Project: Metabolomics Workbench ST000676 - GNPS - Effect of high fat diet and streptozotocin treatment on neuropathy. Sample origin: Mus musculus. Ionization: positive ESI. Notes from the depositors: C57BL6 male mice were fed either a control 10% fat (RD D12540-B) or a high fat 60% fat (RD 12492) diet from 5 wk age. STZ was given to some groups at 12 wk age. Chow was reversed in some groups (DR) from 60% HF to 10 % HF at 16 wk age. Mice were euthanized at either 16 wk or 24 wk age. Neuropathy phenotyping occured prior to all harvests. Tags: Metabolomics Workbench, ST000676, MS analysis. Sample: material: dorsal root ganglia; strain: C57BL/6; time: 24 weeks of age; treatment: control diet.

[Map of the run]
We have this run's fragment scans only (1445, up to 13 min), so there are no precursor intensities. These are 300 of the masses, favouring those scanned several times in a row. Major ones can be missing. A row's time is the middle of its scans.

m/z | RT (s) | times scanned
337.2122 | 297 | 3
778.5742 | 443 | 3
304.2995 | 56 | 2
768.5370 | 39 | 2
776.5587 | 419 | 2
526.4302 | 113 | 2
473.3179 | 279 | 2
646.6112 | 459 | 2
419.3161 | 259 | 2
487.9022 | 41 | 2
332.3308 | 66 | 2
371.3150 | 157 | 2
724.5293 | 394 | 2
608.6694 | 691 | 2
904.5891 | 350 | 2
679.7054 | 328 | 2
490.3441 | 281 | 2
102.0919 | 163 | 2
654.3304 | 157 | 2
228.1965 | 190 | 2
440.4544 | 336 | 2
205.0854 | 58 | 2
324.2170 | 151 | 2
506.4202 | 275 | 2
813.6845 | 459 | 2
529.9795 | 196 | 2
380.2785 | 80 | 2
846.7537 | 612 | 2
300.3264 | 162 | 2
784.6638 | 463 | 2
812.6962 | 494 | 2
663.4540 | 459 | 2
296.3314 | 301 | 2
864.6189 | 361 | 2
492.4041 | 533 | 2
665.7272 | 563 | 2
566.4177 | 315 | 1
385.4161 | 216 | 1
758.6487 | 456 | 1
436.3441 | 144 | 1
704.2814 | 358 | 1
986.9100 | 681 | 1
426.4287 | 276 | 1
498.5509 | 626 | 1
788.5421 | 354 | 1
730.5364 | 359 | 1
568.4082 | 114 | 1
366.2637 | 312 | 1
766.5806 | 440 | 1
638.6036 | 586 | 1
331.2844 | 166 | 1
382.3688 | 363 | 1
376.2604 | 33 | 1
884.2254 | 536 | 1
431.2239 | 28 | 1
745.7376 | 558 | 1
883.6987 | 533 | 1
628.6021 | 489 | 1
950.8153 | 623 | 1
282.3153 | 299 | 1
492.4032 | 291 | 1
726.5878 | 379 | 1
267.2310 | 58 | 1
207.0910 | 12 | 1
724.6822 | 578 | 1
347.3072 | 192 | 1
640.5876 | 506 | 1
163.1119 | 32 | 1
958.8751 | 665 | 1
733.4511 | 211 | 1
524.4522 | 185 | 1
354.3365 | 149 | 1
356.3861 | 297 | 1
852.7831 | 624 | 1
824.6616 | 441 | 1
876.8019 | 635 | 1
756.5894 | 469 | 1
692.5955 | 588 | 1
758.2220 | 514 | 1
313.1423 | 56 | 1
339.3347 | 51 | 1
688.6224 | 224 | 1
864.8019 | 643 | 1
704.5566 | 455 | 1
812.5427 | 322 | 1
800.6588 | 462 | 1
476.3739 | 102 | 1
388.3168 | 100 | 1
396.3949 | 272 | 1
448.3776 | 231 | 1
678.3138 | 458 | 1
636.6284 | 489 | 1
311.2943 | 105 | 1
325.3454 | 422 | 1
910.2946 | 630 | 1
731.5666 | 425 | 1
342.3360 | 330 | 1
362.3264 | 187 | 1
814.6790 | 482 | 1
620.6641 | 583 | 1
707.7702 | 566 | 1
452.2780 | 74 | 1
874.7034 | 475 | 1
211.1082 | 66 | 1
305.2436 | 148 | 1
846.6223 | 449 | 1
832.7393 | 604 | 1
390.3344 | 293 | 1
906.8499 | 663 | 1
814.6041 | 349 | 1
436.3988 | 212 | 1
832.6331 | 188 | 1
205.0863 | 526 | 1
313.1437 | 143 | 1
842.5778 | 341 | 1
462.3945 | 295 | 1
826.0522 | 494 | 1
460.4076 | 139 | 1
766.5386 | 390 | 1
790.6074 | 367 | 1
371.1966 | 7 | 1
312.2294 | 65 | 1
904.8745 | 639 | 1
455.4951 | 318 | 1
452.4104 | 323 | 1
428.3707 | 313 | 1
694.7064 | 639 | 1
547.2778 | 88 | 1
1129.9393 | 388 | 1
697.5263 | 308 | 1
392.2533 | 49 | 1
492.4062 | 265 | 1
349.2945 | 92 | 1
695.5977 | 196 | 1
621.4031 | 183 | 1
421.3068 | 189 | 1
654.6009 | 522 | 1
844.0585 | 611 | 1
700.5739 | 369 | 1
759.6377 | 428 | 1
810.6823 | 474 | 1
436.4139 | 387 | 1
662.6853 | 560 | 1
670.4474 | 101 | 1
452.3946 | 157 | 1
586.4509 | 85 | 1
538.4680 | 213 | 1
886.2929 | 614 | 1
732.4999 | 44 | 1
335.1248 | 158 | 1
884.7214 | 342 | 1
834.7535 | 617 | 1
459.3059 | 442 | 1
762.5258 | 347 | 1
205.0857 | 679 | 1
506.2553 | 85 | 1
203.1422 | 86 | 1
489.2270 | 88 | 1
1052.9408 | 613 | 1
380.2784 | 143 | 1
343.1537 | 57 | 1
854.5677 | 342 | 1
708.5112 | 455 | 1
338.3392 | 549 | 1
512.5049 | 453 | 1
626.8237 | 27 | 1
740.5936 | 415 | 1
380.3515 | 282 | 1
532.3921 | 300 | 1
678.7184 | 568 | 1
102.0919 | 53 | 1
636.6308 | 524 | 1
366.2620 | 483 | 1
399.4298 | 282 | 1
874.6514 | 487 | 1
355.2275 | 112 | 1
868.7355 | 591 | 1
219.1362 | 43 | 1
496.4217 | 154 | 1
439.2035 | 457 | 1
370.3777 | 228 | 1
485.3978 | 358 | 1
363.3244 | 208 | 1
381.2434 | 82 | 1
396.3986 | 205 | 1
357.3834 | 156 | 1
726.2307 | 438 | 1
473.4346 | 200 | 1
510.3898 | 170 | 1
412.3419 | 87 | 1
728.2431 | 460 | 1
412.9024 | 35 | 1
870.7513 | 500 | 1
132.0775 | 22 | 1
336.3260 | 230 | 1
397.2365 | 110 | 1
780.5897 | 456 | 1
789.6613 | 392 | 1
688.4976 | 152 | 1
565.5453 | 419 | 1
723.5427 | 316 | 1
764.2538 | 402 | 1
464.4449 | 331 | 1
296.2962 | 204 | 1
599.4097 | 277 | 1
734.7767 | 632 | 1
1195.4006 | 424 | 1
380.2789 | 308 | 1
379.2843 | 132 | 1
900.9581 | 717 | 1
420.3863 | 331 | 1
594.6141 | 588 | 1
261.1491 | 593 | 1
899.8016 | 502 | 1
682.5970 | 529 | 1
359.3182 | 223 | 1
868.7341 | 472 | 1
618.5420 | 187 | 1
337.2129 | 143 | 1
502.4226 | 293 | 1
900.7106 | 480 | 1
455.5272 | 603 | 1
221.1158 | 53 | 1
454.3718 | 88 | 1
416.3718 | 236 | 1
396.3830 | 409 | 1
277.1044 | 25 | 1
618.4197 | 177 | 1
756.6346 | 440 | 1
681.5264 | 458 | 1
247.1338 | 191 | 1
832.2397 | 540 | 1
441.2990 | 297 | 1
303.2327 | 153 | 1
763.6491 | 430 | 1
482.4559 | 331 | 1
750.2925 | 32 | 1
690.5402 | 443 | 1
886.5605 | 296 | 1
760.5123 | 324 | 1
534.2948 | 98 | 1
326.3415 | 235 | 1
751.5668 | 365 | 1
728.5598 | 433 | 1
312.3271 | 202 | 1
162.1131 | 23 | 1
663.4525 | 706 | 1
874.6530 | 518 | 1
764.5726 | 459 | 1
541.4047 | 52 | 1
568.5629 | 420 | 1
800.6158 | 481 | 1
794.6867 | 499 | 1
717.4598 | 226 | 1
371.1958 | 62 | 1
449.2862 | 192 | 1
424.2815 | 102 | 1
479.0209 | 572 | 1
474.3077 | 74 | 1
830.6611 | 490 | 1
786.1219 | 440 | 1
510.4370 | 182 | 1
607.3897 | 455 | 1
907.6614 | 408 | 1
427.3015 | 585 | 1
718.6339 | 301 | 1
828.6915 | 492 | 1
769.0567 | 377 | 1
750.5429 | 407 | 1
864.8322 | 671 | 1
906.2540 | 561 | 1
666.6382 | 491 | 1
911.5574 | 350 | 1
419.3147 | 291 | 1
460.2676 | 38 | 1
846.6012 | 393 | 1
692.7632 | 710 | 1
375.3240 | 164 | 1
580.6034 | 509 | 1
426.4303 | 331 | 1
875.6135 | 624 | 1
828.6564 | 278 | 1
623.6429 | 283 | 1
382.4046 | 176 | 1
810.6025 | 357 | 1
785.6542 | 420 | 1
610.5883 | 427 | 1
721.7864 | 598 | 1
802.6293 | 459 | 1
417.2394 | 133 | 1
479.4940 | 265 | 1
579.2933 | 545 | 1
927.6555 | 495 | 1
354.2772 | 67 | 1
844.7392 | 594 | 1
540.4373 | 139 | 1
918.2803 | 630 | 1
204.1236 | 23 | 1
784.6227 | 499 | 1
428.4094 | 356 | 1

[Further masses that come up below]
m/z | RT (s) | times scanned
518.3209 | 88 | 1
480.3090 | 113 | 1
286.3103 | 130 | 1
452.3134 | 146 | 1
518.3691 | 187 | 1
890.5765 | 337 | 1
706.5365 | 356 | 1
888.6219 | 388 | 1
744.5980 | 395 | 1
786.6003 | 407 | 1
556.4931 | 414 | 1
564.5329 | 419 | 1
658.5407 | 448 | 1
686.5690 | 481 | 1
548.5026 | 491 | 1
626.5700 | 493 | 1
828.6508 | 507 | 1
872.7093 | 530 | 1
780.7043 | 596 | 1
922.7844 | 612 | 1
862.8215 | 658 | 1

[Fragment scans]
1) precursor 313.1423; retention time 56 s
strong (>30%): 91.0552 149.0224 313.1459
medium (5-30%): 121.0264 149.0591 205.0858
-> [M+H]+ of C19H20O4; probably Benzyl butyl phthalate, CCCCOC(=O)c1ccccc1C(=O)OCc1ccccc1 or a near isomer. Estimated probability 0.72.

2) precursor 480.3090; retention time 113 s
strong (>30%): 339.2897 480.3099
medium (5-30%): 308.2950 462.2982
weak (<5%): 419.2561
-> Peaks explained: 462.2982 C23H45NO6P+, 419.2561 C21H40O6P+, 339.2897 C21H39O3+, 308.2950 C20H38NO+. [M+H]+ of LPE 18:1, C23H46NO7P (rule-based lipid annotation). The chain is known only by its carbons and double bonds.

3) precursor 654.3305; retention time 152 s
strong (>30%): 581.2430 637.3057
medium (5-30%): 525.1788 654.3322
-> Mass differences fit NH3 to 637.3057. Fragment formulas: 637.3057 C33H51O8P2+, 581.2430 C29H43O8P2+. [M+NH4]+ of C33H50O8P2; best candidate, uncertain: CC(C)(C)c1ccc(OP2(=O)OCC3(CO2)COP(=O)(Oc2ccc(C(C)(C)C)cc2C(C)(C)C)OC3)c(C(C)(C)C)c1. Estimated probability 0.63.
Possible structures for C33H50O8P2 [M+NH4]+ (probability):
CC(C)(C)c1ccc(OP2(=O)OCC3(CO2)COP(=O)(Oc2ccc(C(C)(C)C)cc2C(C)(C)C)OC3)c(C(C)(C)C)c1 (0.63)
not listed (0.37)

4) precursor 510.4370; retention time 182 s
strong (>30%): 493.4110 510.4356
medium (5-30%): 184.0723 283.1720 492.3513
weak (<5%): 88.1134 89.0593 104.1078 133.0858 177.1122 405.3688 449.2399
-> Mass differences fit NH3 to 493.4110. [M+NH4]+ of C27H56O7; a weak lead is CCCCCCCCCCCCCCCOCCOCCOCCOCCOCCOCCO or something close to it. Estimated probability 0.50.

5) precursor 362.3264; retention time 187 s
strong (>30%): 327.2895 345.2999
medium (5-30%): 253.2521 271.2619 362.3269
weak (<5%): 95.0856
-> Mass differences fit NH3 to 345.2999, H2O + NH3 to 327.2895. Assigned product ions: 345.2999 C20H41O4+, 327.2895 C20H39O3+. Probably MG 17:0, C20H40O4, as [M+NH4]+. Estimated probability 0.83.

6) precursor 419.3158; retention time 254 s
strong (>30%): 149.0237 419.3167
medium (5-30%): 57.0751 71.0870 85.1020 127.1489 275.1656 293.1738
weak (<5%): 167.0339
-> Fragment formulas: 275.1656 C17H23O3+, 149.0237 C8H5O3+, 127.1489 C9H19+. [M+H]+ of C26H42O4; probably Diisononyl phthalate, CC(C)CCCCCCOC(=O)c1ccccc1C(=O)OCCCCCCC(C)C or a near isomer. Estimated probability 0.76. Class: Benzene and substituted derivatives.

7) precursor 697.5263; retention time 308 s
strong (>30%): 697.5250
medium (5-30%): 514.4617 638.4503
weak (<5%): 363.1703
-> Lipid SM 32:1;O2 (C37H75N2O6P, [M+Na]+); chains and positions are not fixed. Estimated probability 0.94.

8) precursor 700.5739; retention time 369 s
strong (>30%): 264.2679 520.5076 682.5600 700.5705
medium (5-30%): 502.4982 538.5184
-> Peaks explained: 682.5600 C40H76NO7+, 538.5184 C34H68NO3+, 520.5076 C34H66NO2+, 502.4982 C34H64NO+, 264.2679 C18H34N+. The fragments point to hexosylceramide: HexCer 18:1;O2/16:0, C40H77NO8, [M+H]+.

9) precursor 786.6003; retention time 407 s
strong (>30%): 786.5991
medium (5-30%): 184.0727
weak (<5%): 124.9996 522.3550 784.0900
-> Fragments: 184.0727 C5H15NO4P+, 124.9996 C2H6O4P+. PC 36:2, C44H84NO8P, [M+H]+; phosphatidylcholine by its class-specific fragments.

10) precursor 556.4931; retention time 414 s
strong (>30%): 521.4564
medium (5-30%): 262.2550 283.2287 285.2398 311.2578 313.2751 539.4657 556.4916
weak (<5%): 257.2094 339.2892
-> Fragments are those of a diacylglycerol. Mass fits DG 30:1, C33H62O5, as [M+NH4]+.

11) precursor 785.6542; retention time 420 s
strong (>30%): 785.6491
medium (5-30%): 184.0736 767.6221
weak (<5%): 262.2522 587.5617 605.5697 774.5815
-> Assigned product ions: 262.2522 C18H32N+, 184.0736 C5H15NO4P+. Lipid: SM 40:2;O2 (C45H89N2O6P, [M+H]+).

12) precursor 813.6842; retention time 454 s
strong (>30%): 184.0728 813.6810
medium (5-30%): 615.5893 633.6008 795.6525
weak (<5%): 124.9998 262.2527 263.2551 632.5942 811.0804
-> Fragments: 632.5942 C41H78NO3+, 262.2527 C18H32N+, 184.0728 C5H15NO4P+, 124.9998 C2H6O4P+. Level 3: SM 42:2;O2 | C47H93N2O6P | [M+H]+.

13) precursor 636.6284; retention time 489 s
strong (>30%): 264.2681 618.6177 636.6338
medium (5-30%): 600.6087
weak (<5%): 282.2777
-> ceramide; Cer 18:1;O2/23:0; C41H81NO3; [M+H]+.

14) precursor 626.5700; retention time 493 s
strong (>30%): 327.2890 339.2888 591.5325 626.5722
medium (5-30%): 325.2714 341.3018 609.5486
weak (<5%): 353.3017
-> Assigned ions: 609.5486 C38H73O5+, 591.5325 C38H71O4+, 339.2888 C21H39O3+, 327.2890 C20H39O3+. Level 3: DG 17:0_18:1 | C38H72O5 | [M+NH4]+.

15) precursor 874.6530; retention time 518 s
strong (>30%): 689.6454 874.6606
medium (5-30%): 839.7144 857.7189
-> Fragments are those of a phosphatidylserine. Mass fits PS 42:1, C48H92NO10P, as [M+H]+.

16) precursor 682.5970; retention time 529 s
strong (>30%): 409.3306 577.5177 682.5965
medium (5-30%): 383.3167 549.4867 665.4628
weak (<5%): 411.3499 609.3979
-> Assigned product ions: 577.5177 C37H69O4+, 409.3306 C25H45O4+. Level 3: TG 38:1 | C41H76O6 | [M+NH4]+.

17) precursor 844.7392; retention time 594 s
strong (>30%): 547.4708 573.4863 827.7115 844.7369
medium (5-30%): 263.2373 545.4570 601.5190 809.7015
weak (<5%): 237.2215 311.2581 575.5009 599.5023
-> Fragments: 573.4863 C37H65O4+, 547.4708 C35H63O4+. Lipid: TG 50:4 (C53H94O6, [M+NH4]+).

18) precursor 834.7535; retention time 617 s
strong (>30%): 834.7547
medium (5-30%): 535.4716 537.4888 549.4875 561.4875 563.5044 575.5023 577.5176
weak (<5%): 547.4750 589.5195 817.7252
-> Fragments: 563.5044 C36H67O4+, 561.4875 C36H65O4+. [M+NH4]+ of TG 49:2, C52H96O6 (rule-based lipid annotation).

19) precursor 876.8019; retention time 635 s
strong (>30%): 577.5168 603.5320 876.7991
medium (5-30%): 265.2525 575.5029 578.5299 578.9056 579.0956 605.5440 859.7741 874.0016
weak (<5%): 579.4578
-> Assigned product ions: 859.7741 C55H103O6+, 603.5320 C39H71O4+, 579.4578 C35H63O6+, 577.5168 C37H69O4+, 575.5029 C37H67O4+, 265.2525 C18H33O+. Level 3: TG 52:2 | C55H102O6 | [M+NH4]+. Sum composition; the individual chains are not resolved.

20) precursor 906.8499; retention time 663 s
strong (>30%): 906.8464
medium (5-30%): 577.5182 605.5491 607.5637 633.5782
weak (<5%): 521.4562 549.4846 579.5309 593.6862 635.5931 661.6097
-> Fragments: 633.5782 C41H77O4+, 607.5637 C39H75O4+, 605.5491 C39H73O4+, 577.5182 C37H69O4+. Lipid: TG 54:1 (C57H108O6, [M+NH4]+).

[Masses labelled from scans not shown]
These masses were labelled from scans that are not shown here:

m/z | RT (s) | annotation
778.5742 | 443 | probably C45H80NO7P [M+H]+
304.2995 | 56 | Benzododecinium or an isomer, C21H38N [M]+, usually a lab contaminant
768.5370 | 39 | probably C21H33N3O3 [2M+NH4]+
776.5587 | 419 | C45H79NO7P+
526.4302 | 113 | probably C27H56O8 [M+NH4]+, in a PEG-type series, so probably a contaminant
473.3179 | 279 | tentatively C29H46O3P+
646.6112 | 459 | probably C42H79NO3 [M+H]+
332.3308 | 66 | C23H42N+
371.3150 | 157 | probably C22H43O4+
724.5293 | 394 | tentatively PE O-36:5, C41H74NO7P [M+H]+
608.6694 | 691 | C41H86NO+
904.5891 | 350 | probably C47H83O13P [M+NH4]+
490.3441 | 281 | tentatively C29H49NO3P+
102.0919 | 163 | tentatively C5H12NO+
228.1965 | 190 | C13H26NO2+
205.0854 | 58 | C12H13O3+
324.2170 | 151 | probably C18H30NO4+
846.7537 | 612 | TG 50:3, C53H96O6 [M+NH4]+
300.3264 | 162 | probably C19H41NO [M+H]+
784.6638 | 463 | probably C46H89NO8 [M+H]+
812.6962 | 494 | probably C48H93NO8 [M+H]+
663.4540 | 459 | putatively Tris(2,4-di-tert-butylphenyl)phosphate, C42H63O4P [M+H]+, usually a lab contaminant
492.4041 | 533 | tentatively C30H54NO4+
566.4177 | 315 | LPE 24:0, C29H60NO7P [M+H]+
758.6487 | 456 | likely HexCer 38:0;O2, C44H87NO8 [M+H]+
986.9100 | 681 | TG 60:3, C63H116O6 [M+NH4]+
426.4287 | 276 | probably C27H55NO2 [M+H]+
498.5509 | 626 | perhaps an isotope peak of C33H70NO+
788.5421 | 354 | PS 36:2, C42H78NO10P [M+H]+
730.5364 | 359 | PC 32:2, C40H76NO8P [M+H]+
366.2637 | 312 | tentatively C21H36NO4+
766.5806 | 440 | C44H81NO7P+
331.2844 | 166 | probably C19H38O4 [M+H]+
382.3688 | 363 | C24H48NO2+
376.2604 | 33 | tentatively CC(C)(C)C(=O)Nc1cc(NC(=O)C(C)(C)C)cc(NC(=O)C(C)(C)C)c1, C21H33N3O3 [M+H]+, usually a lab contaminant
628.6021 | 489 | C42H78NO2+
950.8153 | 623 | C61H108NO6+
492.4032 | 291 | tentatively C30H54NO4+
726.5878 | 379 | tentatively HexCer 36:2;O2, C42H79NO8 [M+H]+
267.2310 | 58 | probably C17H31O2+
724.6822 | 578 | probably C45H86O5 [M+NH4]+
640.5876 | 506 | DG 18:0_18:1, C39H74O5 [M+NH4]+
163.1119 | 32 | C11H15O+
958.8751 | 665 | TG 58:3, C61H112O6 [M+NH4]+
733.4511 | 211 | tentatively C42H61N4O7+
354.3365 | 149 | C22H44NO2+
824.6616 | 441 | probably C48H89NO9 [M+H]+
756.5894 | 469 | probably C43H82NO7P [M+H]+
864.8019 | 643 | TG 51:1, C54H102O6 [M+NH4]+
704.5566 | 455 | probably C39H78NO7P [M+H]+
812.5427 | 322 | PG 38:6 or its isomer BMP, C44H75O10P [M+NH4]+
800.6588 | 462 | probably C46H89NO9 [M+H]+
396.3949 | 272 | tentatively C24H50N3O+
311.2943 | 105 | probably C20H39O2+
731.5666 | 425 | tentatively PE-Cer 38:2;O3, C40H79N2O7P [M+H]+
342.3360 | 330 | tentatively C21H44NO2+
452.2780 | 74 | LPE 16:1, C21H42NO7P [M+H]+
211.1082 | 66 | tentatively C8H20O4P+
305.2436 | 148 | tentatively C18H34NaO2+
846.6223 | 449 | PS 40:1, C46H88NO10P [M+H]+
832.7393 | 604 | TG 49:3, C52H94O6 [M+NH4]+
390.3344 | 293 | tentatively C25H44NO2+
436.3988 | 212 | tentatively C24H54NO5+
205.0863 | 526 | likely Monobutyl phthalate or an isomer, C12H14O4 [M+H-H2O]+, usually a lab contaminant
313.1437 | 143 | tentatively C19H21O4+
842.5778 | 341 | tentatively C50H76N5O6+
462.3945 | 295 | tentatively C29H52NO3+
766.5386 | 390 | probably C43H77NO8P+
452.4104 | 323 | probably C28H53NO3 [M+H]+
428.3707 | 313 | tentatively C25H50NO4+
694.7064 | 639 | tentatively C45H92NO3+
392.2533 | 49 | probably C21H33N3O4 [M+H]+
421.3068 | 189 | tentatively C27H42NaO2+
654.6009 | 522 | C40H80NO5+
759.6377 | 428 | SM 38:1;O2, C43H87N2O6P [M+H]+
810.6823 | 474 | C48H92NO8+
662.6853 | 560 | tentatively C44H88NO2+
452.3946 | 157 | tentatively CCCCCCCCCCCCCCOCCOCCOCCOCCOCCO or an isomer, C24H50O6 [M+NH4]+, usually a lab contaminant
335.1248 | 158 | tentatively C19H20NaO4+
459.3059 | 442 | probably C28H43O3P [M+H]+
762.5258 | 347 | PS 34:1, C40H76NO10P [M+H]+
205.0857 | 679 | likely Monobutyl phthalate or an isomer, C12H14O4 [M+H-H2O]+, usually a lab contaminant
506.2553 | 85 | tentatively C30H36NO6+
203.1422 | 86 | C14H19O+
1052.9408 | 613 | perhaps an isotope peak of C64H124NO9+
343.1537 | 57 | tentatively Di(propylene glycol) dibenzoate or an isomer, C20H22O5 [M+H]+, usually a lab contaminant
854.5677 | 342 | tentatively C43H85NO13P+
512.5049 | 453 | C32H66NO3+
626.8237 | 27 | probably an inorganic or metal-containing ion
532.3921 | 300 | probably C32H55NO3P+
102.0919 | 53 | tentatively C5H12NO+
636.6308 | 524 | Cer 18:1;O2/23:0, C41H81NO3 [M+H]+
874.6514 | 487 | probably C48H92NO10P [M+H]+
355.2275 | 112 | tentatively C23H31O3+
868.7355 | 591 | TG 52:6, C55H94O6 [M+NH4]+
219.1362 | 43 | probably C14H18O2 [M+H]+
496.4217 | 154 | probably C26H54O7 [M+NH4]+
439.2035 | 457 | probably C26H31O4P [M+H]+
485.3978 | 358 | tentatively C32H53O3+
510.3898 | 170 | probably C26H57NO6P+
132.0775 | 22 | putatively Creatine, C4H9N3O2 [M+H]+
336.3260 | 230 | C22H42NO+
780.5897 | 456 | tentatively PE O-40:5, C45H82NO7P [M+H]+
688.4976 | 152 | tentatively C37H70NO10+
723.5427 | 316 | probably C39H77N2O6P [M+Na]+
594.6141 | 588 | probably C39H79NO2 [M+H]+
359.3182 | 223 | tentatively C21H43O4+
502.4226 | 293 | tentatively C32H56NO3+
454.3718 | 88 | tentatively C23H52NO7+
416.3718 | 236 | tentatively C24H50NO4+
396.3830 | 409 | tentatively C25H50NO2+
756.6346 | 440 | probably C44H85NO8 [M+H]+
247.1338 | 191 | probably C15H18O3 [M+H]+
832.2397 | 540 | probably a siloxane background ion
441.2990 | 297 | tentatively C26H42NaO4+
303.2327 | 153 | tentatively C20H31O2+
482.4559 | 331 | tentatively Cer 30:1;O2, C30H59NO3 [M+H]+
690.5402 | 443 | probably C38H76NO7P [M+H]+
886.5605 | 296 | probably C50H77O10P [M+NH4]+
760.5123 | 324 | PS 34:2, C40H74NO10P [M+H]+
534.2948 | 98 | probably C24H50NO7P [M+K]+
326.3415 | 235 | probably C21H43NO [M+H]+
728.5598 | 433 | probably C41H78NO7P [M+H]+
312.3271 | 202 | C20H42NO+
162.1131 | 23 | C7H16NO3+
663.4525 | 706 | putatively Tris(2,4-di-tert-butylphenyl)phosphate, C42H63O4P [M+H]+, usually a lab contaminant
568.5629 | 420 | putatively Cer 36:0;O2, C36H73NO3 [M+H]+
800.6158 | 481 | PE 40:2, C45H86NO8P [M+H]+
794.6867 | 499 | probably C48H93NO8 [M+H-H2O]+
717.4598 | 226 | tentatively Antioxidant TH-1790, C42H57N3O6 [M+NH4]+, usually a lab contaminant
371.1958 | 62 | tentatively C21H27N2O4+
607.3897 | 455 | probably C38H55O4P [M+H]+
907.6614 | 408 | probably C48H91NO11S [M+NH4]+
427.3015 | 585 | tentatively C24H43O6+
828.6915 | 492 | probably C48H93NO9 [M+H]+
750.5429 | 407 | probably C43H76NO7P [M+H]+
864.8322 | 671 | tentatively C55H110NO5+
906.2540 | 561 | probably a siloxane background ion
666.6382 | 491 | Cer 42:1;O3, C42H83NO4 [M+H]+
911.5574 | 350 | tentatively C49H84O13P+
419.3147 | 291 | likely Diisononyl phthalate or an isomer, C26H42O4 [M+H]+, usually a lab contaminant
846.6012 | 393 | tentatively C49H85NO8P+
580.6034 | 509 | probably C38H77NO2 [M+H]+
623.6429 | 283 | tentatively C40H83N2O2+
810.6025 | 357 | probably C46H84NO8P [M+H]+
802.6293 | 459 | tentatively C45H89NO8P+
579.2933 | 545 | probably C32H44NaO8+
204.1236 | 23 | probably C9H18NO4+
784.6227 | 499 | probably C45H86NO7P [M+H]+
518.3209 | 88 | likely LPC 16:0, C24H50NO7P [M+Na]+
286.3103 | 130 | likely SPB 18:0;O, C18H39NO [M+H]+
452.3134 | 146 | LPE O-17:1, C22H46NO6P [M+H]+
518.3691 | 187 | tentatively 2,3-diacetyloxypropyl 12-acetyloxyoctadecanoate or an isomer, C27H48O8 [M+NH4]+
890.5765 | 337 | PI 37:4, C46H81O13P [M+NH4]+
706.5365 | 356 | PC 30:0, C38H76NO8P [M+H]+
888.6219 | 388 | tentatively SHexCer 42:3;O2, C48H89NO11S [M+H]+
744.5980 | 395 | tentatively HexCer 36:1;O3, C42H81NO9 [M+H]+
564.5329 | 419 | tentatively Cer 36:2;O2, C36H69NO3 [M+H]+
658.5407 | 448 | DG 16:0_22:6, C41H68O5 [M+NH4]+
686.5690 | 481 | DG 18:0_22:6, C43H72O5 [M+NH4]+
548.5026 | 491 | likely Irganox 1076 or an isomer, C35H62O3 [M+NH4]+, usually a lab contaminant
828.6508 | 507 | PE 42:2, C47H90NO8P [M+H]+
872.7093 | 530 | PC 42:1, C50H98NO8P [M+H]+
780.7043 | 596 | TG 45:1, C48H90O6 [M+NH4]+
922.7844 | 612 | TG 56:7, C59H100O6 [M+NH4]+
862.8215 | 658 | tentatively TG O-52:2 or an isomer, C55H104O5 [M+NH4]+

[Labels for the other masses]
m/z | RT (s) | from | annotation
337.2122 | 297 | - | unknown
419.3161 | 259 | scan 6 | likely Diisononyl phthalate or an isomer, C26H42O4 [M+H]+, usually a lab contaminant
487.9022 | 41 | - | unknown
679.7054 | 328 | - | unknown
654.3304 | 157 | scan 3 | tentatively CC(C)(C)c1ccc(OP2(=O)OCC3(CO2)COP(=O)(Oc2ccc(C(C)(C)C)cc2C(C)(C)C)OC3)c(C(C)(C)C)c1, C33H50O8P2 [M+NH4]+, usually a lab contaminant
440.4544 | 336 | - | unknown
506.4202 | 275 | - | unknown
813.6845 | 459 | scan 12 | SM 42:2;O2, C47H93N2O6P [M+H]+
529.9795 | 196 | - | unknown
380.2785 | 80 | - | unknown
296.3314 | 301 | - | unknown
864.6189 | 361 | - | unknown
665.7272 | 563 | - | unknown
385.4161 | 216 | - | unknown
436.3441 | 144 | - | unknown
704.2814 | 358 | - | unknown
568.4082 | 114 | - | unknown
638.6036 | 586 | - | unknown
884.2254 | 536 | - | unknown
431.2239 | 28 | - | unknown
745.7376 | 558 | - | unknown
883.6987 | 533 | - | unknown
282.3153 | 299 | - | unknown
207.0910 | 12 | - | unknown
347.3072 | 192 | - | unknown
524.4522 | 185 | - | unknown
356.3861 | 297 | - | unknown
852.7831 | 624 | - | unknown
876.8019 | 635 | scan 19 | TG 52:2, C55H102O6 [M+NH4]+
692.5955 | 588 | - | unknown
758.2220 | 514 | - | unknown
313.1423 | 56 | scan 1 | likely Benzyl butyl phthalate or an isomer, C19H20O4 [M+H]+, usually a lab contaminant
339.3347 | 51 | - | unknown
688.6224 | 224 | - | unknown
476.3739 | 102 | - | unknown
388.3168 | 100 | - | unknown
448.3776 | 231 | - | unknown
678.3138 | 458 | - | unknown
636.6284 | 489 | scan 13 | Cer 18:1;O2/23:0, C41H81NO3 [M+H]+
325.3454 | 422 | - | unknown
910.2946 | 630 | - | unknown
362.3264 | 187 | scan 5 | likely MG 17:0, C20H40O4 [M+NH4]+
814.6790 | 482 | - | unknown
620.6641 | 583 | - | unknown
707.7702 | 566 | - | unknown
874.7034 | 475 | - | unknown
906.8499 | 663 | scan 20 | TG 54:1, C57H108O6 [M+NH4]+
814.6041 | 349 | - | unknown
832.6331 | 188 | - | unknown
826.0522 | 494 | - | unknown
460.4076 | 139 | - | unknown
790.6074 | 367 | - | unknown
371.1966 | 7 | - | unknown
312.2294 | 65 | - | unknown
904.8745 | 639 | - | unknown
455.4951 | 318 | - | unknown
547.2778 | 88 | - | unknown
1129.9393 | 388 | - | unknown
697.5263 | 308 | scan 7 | SM 32:1;O2, C37H75N2O6P [M+Na]+
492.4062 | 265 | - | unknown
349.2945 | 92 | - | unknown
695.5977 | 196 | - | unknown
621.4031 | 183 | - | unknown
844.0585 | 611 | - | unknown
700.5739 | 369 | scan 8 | HexCer 18:1;O2/16:0, C40H77NO8 [M+H]+
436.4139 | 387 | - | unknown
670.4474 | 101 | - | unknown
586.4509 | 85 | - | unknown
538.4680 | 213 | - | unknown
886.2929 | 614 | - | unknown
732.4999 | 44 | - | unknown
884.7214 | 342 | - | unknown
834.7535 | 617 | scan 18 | TG 49:2, C52H96O6 [M+NH4]+
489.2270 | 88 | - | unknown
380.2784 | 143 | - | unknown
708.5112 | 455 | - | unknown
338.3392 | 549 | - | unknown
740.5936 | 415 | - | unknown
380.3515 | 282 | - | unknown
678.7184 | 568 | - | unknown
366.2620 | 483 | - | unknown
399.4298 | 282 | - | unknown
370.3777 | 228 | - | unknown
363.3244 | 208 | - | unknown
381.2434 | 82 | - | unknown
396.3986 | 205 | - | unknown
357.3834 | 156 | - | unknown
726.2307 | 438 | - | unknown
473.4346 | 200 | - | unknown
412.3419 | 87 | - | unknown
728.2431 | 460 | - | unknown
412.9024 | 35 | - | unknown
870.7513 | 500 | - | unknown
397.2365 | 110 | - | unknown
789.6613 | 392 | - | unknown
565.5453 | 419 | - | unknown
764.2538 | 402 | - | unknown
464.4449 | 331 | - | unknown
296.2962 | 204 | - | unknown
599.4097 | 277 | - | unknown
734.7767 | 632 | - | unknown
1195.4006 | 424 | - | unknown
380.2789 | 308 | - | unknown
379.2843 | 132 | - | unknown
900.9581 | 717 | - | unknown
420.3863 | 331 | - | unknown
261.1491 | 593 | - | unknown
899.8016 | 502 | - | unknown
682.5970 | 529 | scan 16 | TG 38:1, C41H76O6 [M+NH4]+
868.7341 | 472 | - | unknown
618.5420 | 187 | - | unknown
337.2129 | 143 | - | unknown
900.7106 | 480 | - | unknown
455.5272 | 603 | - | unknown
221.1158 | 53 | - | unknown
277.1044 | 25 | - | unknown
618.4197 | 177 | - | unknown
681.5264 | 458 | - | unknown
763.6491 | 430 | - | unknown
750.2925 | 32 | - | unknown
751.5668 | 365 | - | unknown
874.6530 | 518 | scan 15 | PS 42:1, C48H92NO10P [M+H]+
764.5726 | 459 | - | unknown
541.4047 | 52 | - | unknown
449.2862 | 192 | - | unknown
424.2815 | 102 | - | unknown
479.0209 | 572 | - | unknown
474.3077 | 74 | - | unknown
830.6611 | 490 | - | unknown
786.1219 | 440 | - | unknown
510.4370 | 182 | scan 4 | tentatively CCCCCCCCCCCCCCCOCCOCCOCCOCCOCCOCCO or an isomer, C27H56O7 [M+NH4]+, usually a lab contaminant
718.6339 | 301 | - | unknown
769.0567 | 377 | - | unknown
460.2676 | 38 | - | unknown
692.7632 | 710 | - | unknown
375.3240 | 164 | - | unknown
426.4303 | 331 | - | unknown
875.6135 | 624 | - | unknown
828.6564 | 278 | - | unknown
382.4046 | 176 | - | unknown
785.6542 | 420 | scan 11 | SM 40:2;O2, C45H89N2O6P [M+H]+
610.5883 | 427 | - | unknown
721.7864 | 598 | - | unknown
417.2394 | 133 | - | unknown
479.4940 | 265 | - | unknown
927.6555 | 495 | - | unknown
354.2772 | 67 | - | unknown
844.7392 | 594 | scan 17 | TG 50:4, C53H94O6 [M+NH4]+
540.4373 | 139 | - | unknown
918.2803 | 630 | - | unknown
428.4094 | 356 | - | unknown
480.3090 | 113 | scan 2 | LPE 18:1, C23H46NO7P [M+H]+
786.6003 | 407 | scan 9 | PC 36:2, C44H84NO8P [M+H]+
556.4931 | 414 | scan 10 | DG 30:1, C33H62O5 [M+NH4]+
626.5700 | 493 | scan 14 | DG 17:0_18:1, C38H72O5 [M+NH4]+

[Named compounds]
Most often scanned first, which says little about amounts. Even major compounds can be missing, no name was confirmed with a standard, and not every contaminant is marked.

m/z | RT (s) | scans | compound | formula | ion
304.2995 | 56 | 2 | Benzododecinium or an isomer, usually a lab contaminant | C21H38N | [M]+
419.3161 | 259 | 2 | likely Diisononyl phthalate or an isomer, usually a lab contaminant | C26H42O4 | [M+H]+
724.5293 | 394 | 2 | tentatively PE O-36:5 | C41H74NO7P | [M+H]+
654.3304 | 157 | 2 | tentatively CC(C)(C)c1ccc(OP2(=O)OCC3(CO2)COP(=O)(Oc2ccc(C(C)(C)C)cc2C(C)(C)C)OC3)c(C(C)(C)C)c1, usually a lab contaminant | C33H50O8P2 | [M+NH4]+
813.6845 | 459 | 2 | SM 42:2;O2 | C47H93N2O6P | [M+H]+
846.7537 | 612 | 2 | TG 50:3 | C53H96O6 | [M+NH4]+
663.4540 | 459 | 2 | putatively Tris(2,4-di-tert-butylphenyl)phosphate, usually a lab contaminant | C42H63O4P | [M+H]+
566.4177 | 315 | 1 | LPE 24:0 | C29H60NO7P | [M+H]+
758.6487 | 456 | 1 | likely HexCer 38:0;O2 | C44H87NO8 | [M+H]+
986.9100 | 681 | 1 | TG 60:3 | C63H116O6 | [M+NH4]+
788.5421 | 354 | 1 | PS 36:2 | C42H78NO10P | [M+H]+
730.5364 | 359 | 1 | PC 32:2 | C40H76NO8P | [M+H]+
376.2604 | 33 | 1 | tentatively CC(C)(C)C(=O)Nc1cc(NC(=O)C(C)(C)C)cc(NC(=O)C(C)(C)C)c1, usually a lab contaminant | C21H33N3O3 | [M+H]+
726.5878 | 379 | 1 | tentatively HexCer 36:2;O2 | C42H79NO8 | [M+H]+
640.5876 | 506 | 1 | DG 18:0_18:1 | C39H74O5 | [M+NH4]+
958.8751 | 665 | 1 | TG 58:3 | C61H112O6 | [M+NH4]+
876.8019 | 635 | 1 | TG 52:2 | C55H102O6 | [M+NH4]+
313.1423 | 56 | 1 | likely Benzyl butyl phthalate or an isomer, usually a lab contaminant | C19H20O4 | [M+H]+
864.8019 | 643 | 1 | TG 51:1 | C54H102O6 | [M+NH4]+
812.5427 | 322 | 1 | PG 38:6 or its isomer BMP | C44H75O10P | [M+NH4]+
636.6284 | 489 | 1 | Cer 18:1;O2/23:0 | C41H81NO3 | [M+H]+
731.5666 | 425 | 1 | tentatively PE-Cer 38:2;O3 | C40H79N2O7P | [M+H]+
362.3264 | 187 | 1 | likely MG 17:0 | C20H40O4 | [M+NH4]+
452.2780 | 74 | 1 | LPE 16:1 | C21H42NO7P | [M+H]+
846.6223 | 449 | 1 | PS 40:1 | C46H88NO10P | [M+H]+
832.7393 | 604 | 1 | TG 49:3 | C52H94O6 | [M+NH4]+
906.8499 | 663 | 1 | TG 54:1 | C57H108O6 | [M+NH4]+
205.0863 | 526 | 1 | likely Monobutyl phthalate or an isomer, usually a lab contaminant | C12H14O4 | [M+H-H2O]+
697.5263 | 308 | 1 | SM 32:1;O2 | C37H75N2O6P | [M+Na]+
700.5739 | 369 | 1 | HexCer 18:1;O2/16:0 | C40H77NO8 | [M+H]+
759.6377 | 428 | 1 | SM 38:1;O2 | C43H87N2O6P | [M+H]+
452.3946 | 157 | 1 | tentatively CCCCCCCCCCCCCCOCCOCCOCCOCCOCCO or an isomer, usually a lab contaminant | C24H50O6 | [M+NH4]+
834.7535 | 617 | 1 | TG 49:2 | C52H96O6 | [M+NH4]+
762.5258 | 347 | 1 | PS 34:1 | C40H76NO10P | [M+H]+
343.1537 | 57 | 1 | tentatively Di(propylene glycol) dibenzoate or an isomer, usually a lab contaminant | C20H22O5 | [M+H]+
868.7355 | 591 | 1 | TG 52:6 | C55H94O6 | [M+NH4]+
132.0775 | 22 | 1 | putatively Creatine | C4H9N3O2 | [M+H]+
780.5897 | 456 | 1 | tentatively PE O-40:5 | C45H82NO7P | [M+H]+
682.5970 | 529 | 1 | TG 38:1 | C41H76O6 | [M+NH4]+
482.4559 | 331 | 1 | tentatively Cer 30:1;O2 | C30H59NO3 | [M+H]+
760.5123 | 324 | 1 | PS 34:2 | C40H74NO10P | [M+H]+
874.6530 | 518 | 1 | PS 42:1 | C48H92NO10P | [M+H]+
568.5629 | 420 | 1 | putatively Cer 36:0;O2 | C36H73NO3 | [M+H]+
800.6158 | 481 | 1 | PE 40:2 | C45H86NO8P | [M+H]+
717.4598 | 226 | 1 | tentatively Antioxidant TH-1790, usually a lab contaminant | C42H57N3O6 | [M+NH4]+
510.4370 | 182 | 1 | tentatively CCCCCCCCCCCCCCCOCCOCCOCCOCCOCCOCCO or an isomer, usually a lab contaminant | C27H56O7 | [M+NH4]+
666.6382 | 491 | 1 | Cer 42:1;O3 | C42H83NO4 | [M+H]+
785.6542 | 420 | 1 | SM 40:2;O2 | C45H89N2O6P | [M+H]+
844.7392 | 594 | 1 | TG 50:4 | C53H94O6 | [M+NH4]+
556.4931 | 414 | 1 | DG 30:1 | C33H62O5 | [M+NH4]+
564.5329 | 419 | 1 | tentatively Cer 36:2;O2 | C36H69NO3 | [M+H]+
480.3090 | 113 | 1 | LPE 18:1 | C23H46NO7P | [M+H]+
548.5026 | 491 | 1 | likely Irganox 1076 or an isomer, usually a lab contaminant | C35H62O3 | [M+NH4]+
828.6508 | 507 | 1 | PE 42:2 | C47H90NO8P | [M+H]+
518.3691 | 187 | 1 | tentatively 2,3-diacetyloxypropyl 12-acetyloxyoctadecanoate or an isomer | C27H48O8 | [M+NH4]+
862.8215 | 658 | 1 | tentatively TG O-52:2 or an isomer | C55H104O5 | [M+NH4]+
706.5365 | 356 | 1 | PC 30:0 | C38H76NO8P | [M+H]+
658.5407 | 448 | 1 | DG 16:0_22:6 | C41H68O5 | [M+NH4]+
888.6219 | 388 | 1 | tentatively SHexCer 42:3;O2 | C48H89NO11S | [M+H]+
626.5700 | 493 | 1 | DG 17:0_18:1 | C38H72O5 | [M+NH4]+
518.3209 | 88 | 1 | likely LPC 16:0 | C24H50NO7P | [M+Na]+
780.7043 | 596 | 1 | TG 45:1 | C48H90O6 | [M+NH4]+
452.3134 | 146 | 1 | LPE O-17:1 | C22H46NO6P | [M+H]+
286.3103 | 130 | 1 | likely SPB 18:0;O | C18H39NO | [M+H]+
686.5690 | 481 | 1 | DG 18:0_22:6 | C43H72O5 | [M+NH4]+
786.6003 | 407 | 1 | PC 36:2 | C44H84NO8P | [M+H]+
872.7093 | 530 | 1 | PC 42:1 | C50H98NO8P | [M+H]+
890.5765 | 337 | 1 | PI 37:4 | C46H81O13P | [M+NH4]+
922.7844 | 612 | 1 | TG 56:7 | C59H100O6 | [M+NH4]+
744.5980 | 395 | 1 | tentatively HexCer 36:1;O3 | C42H81NO9 | [M+H]+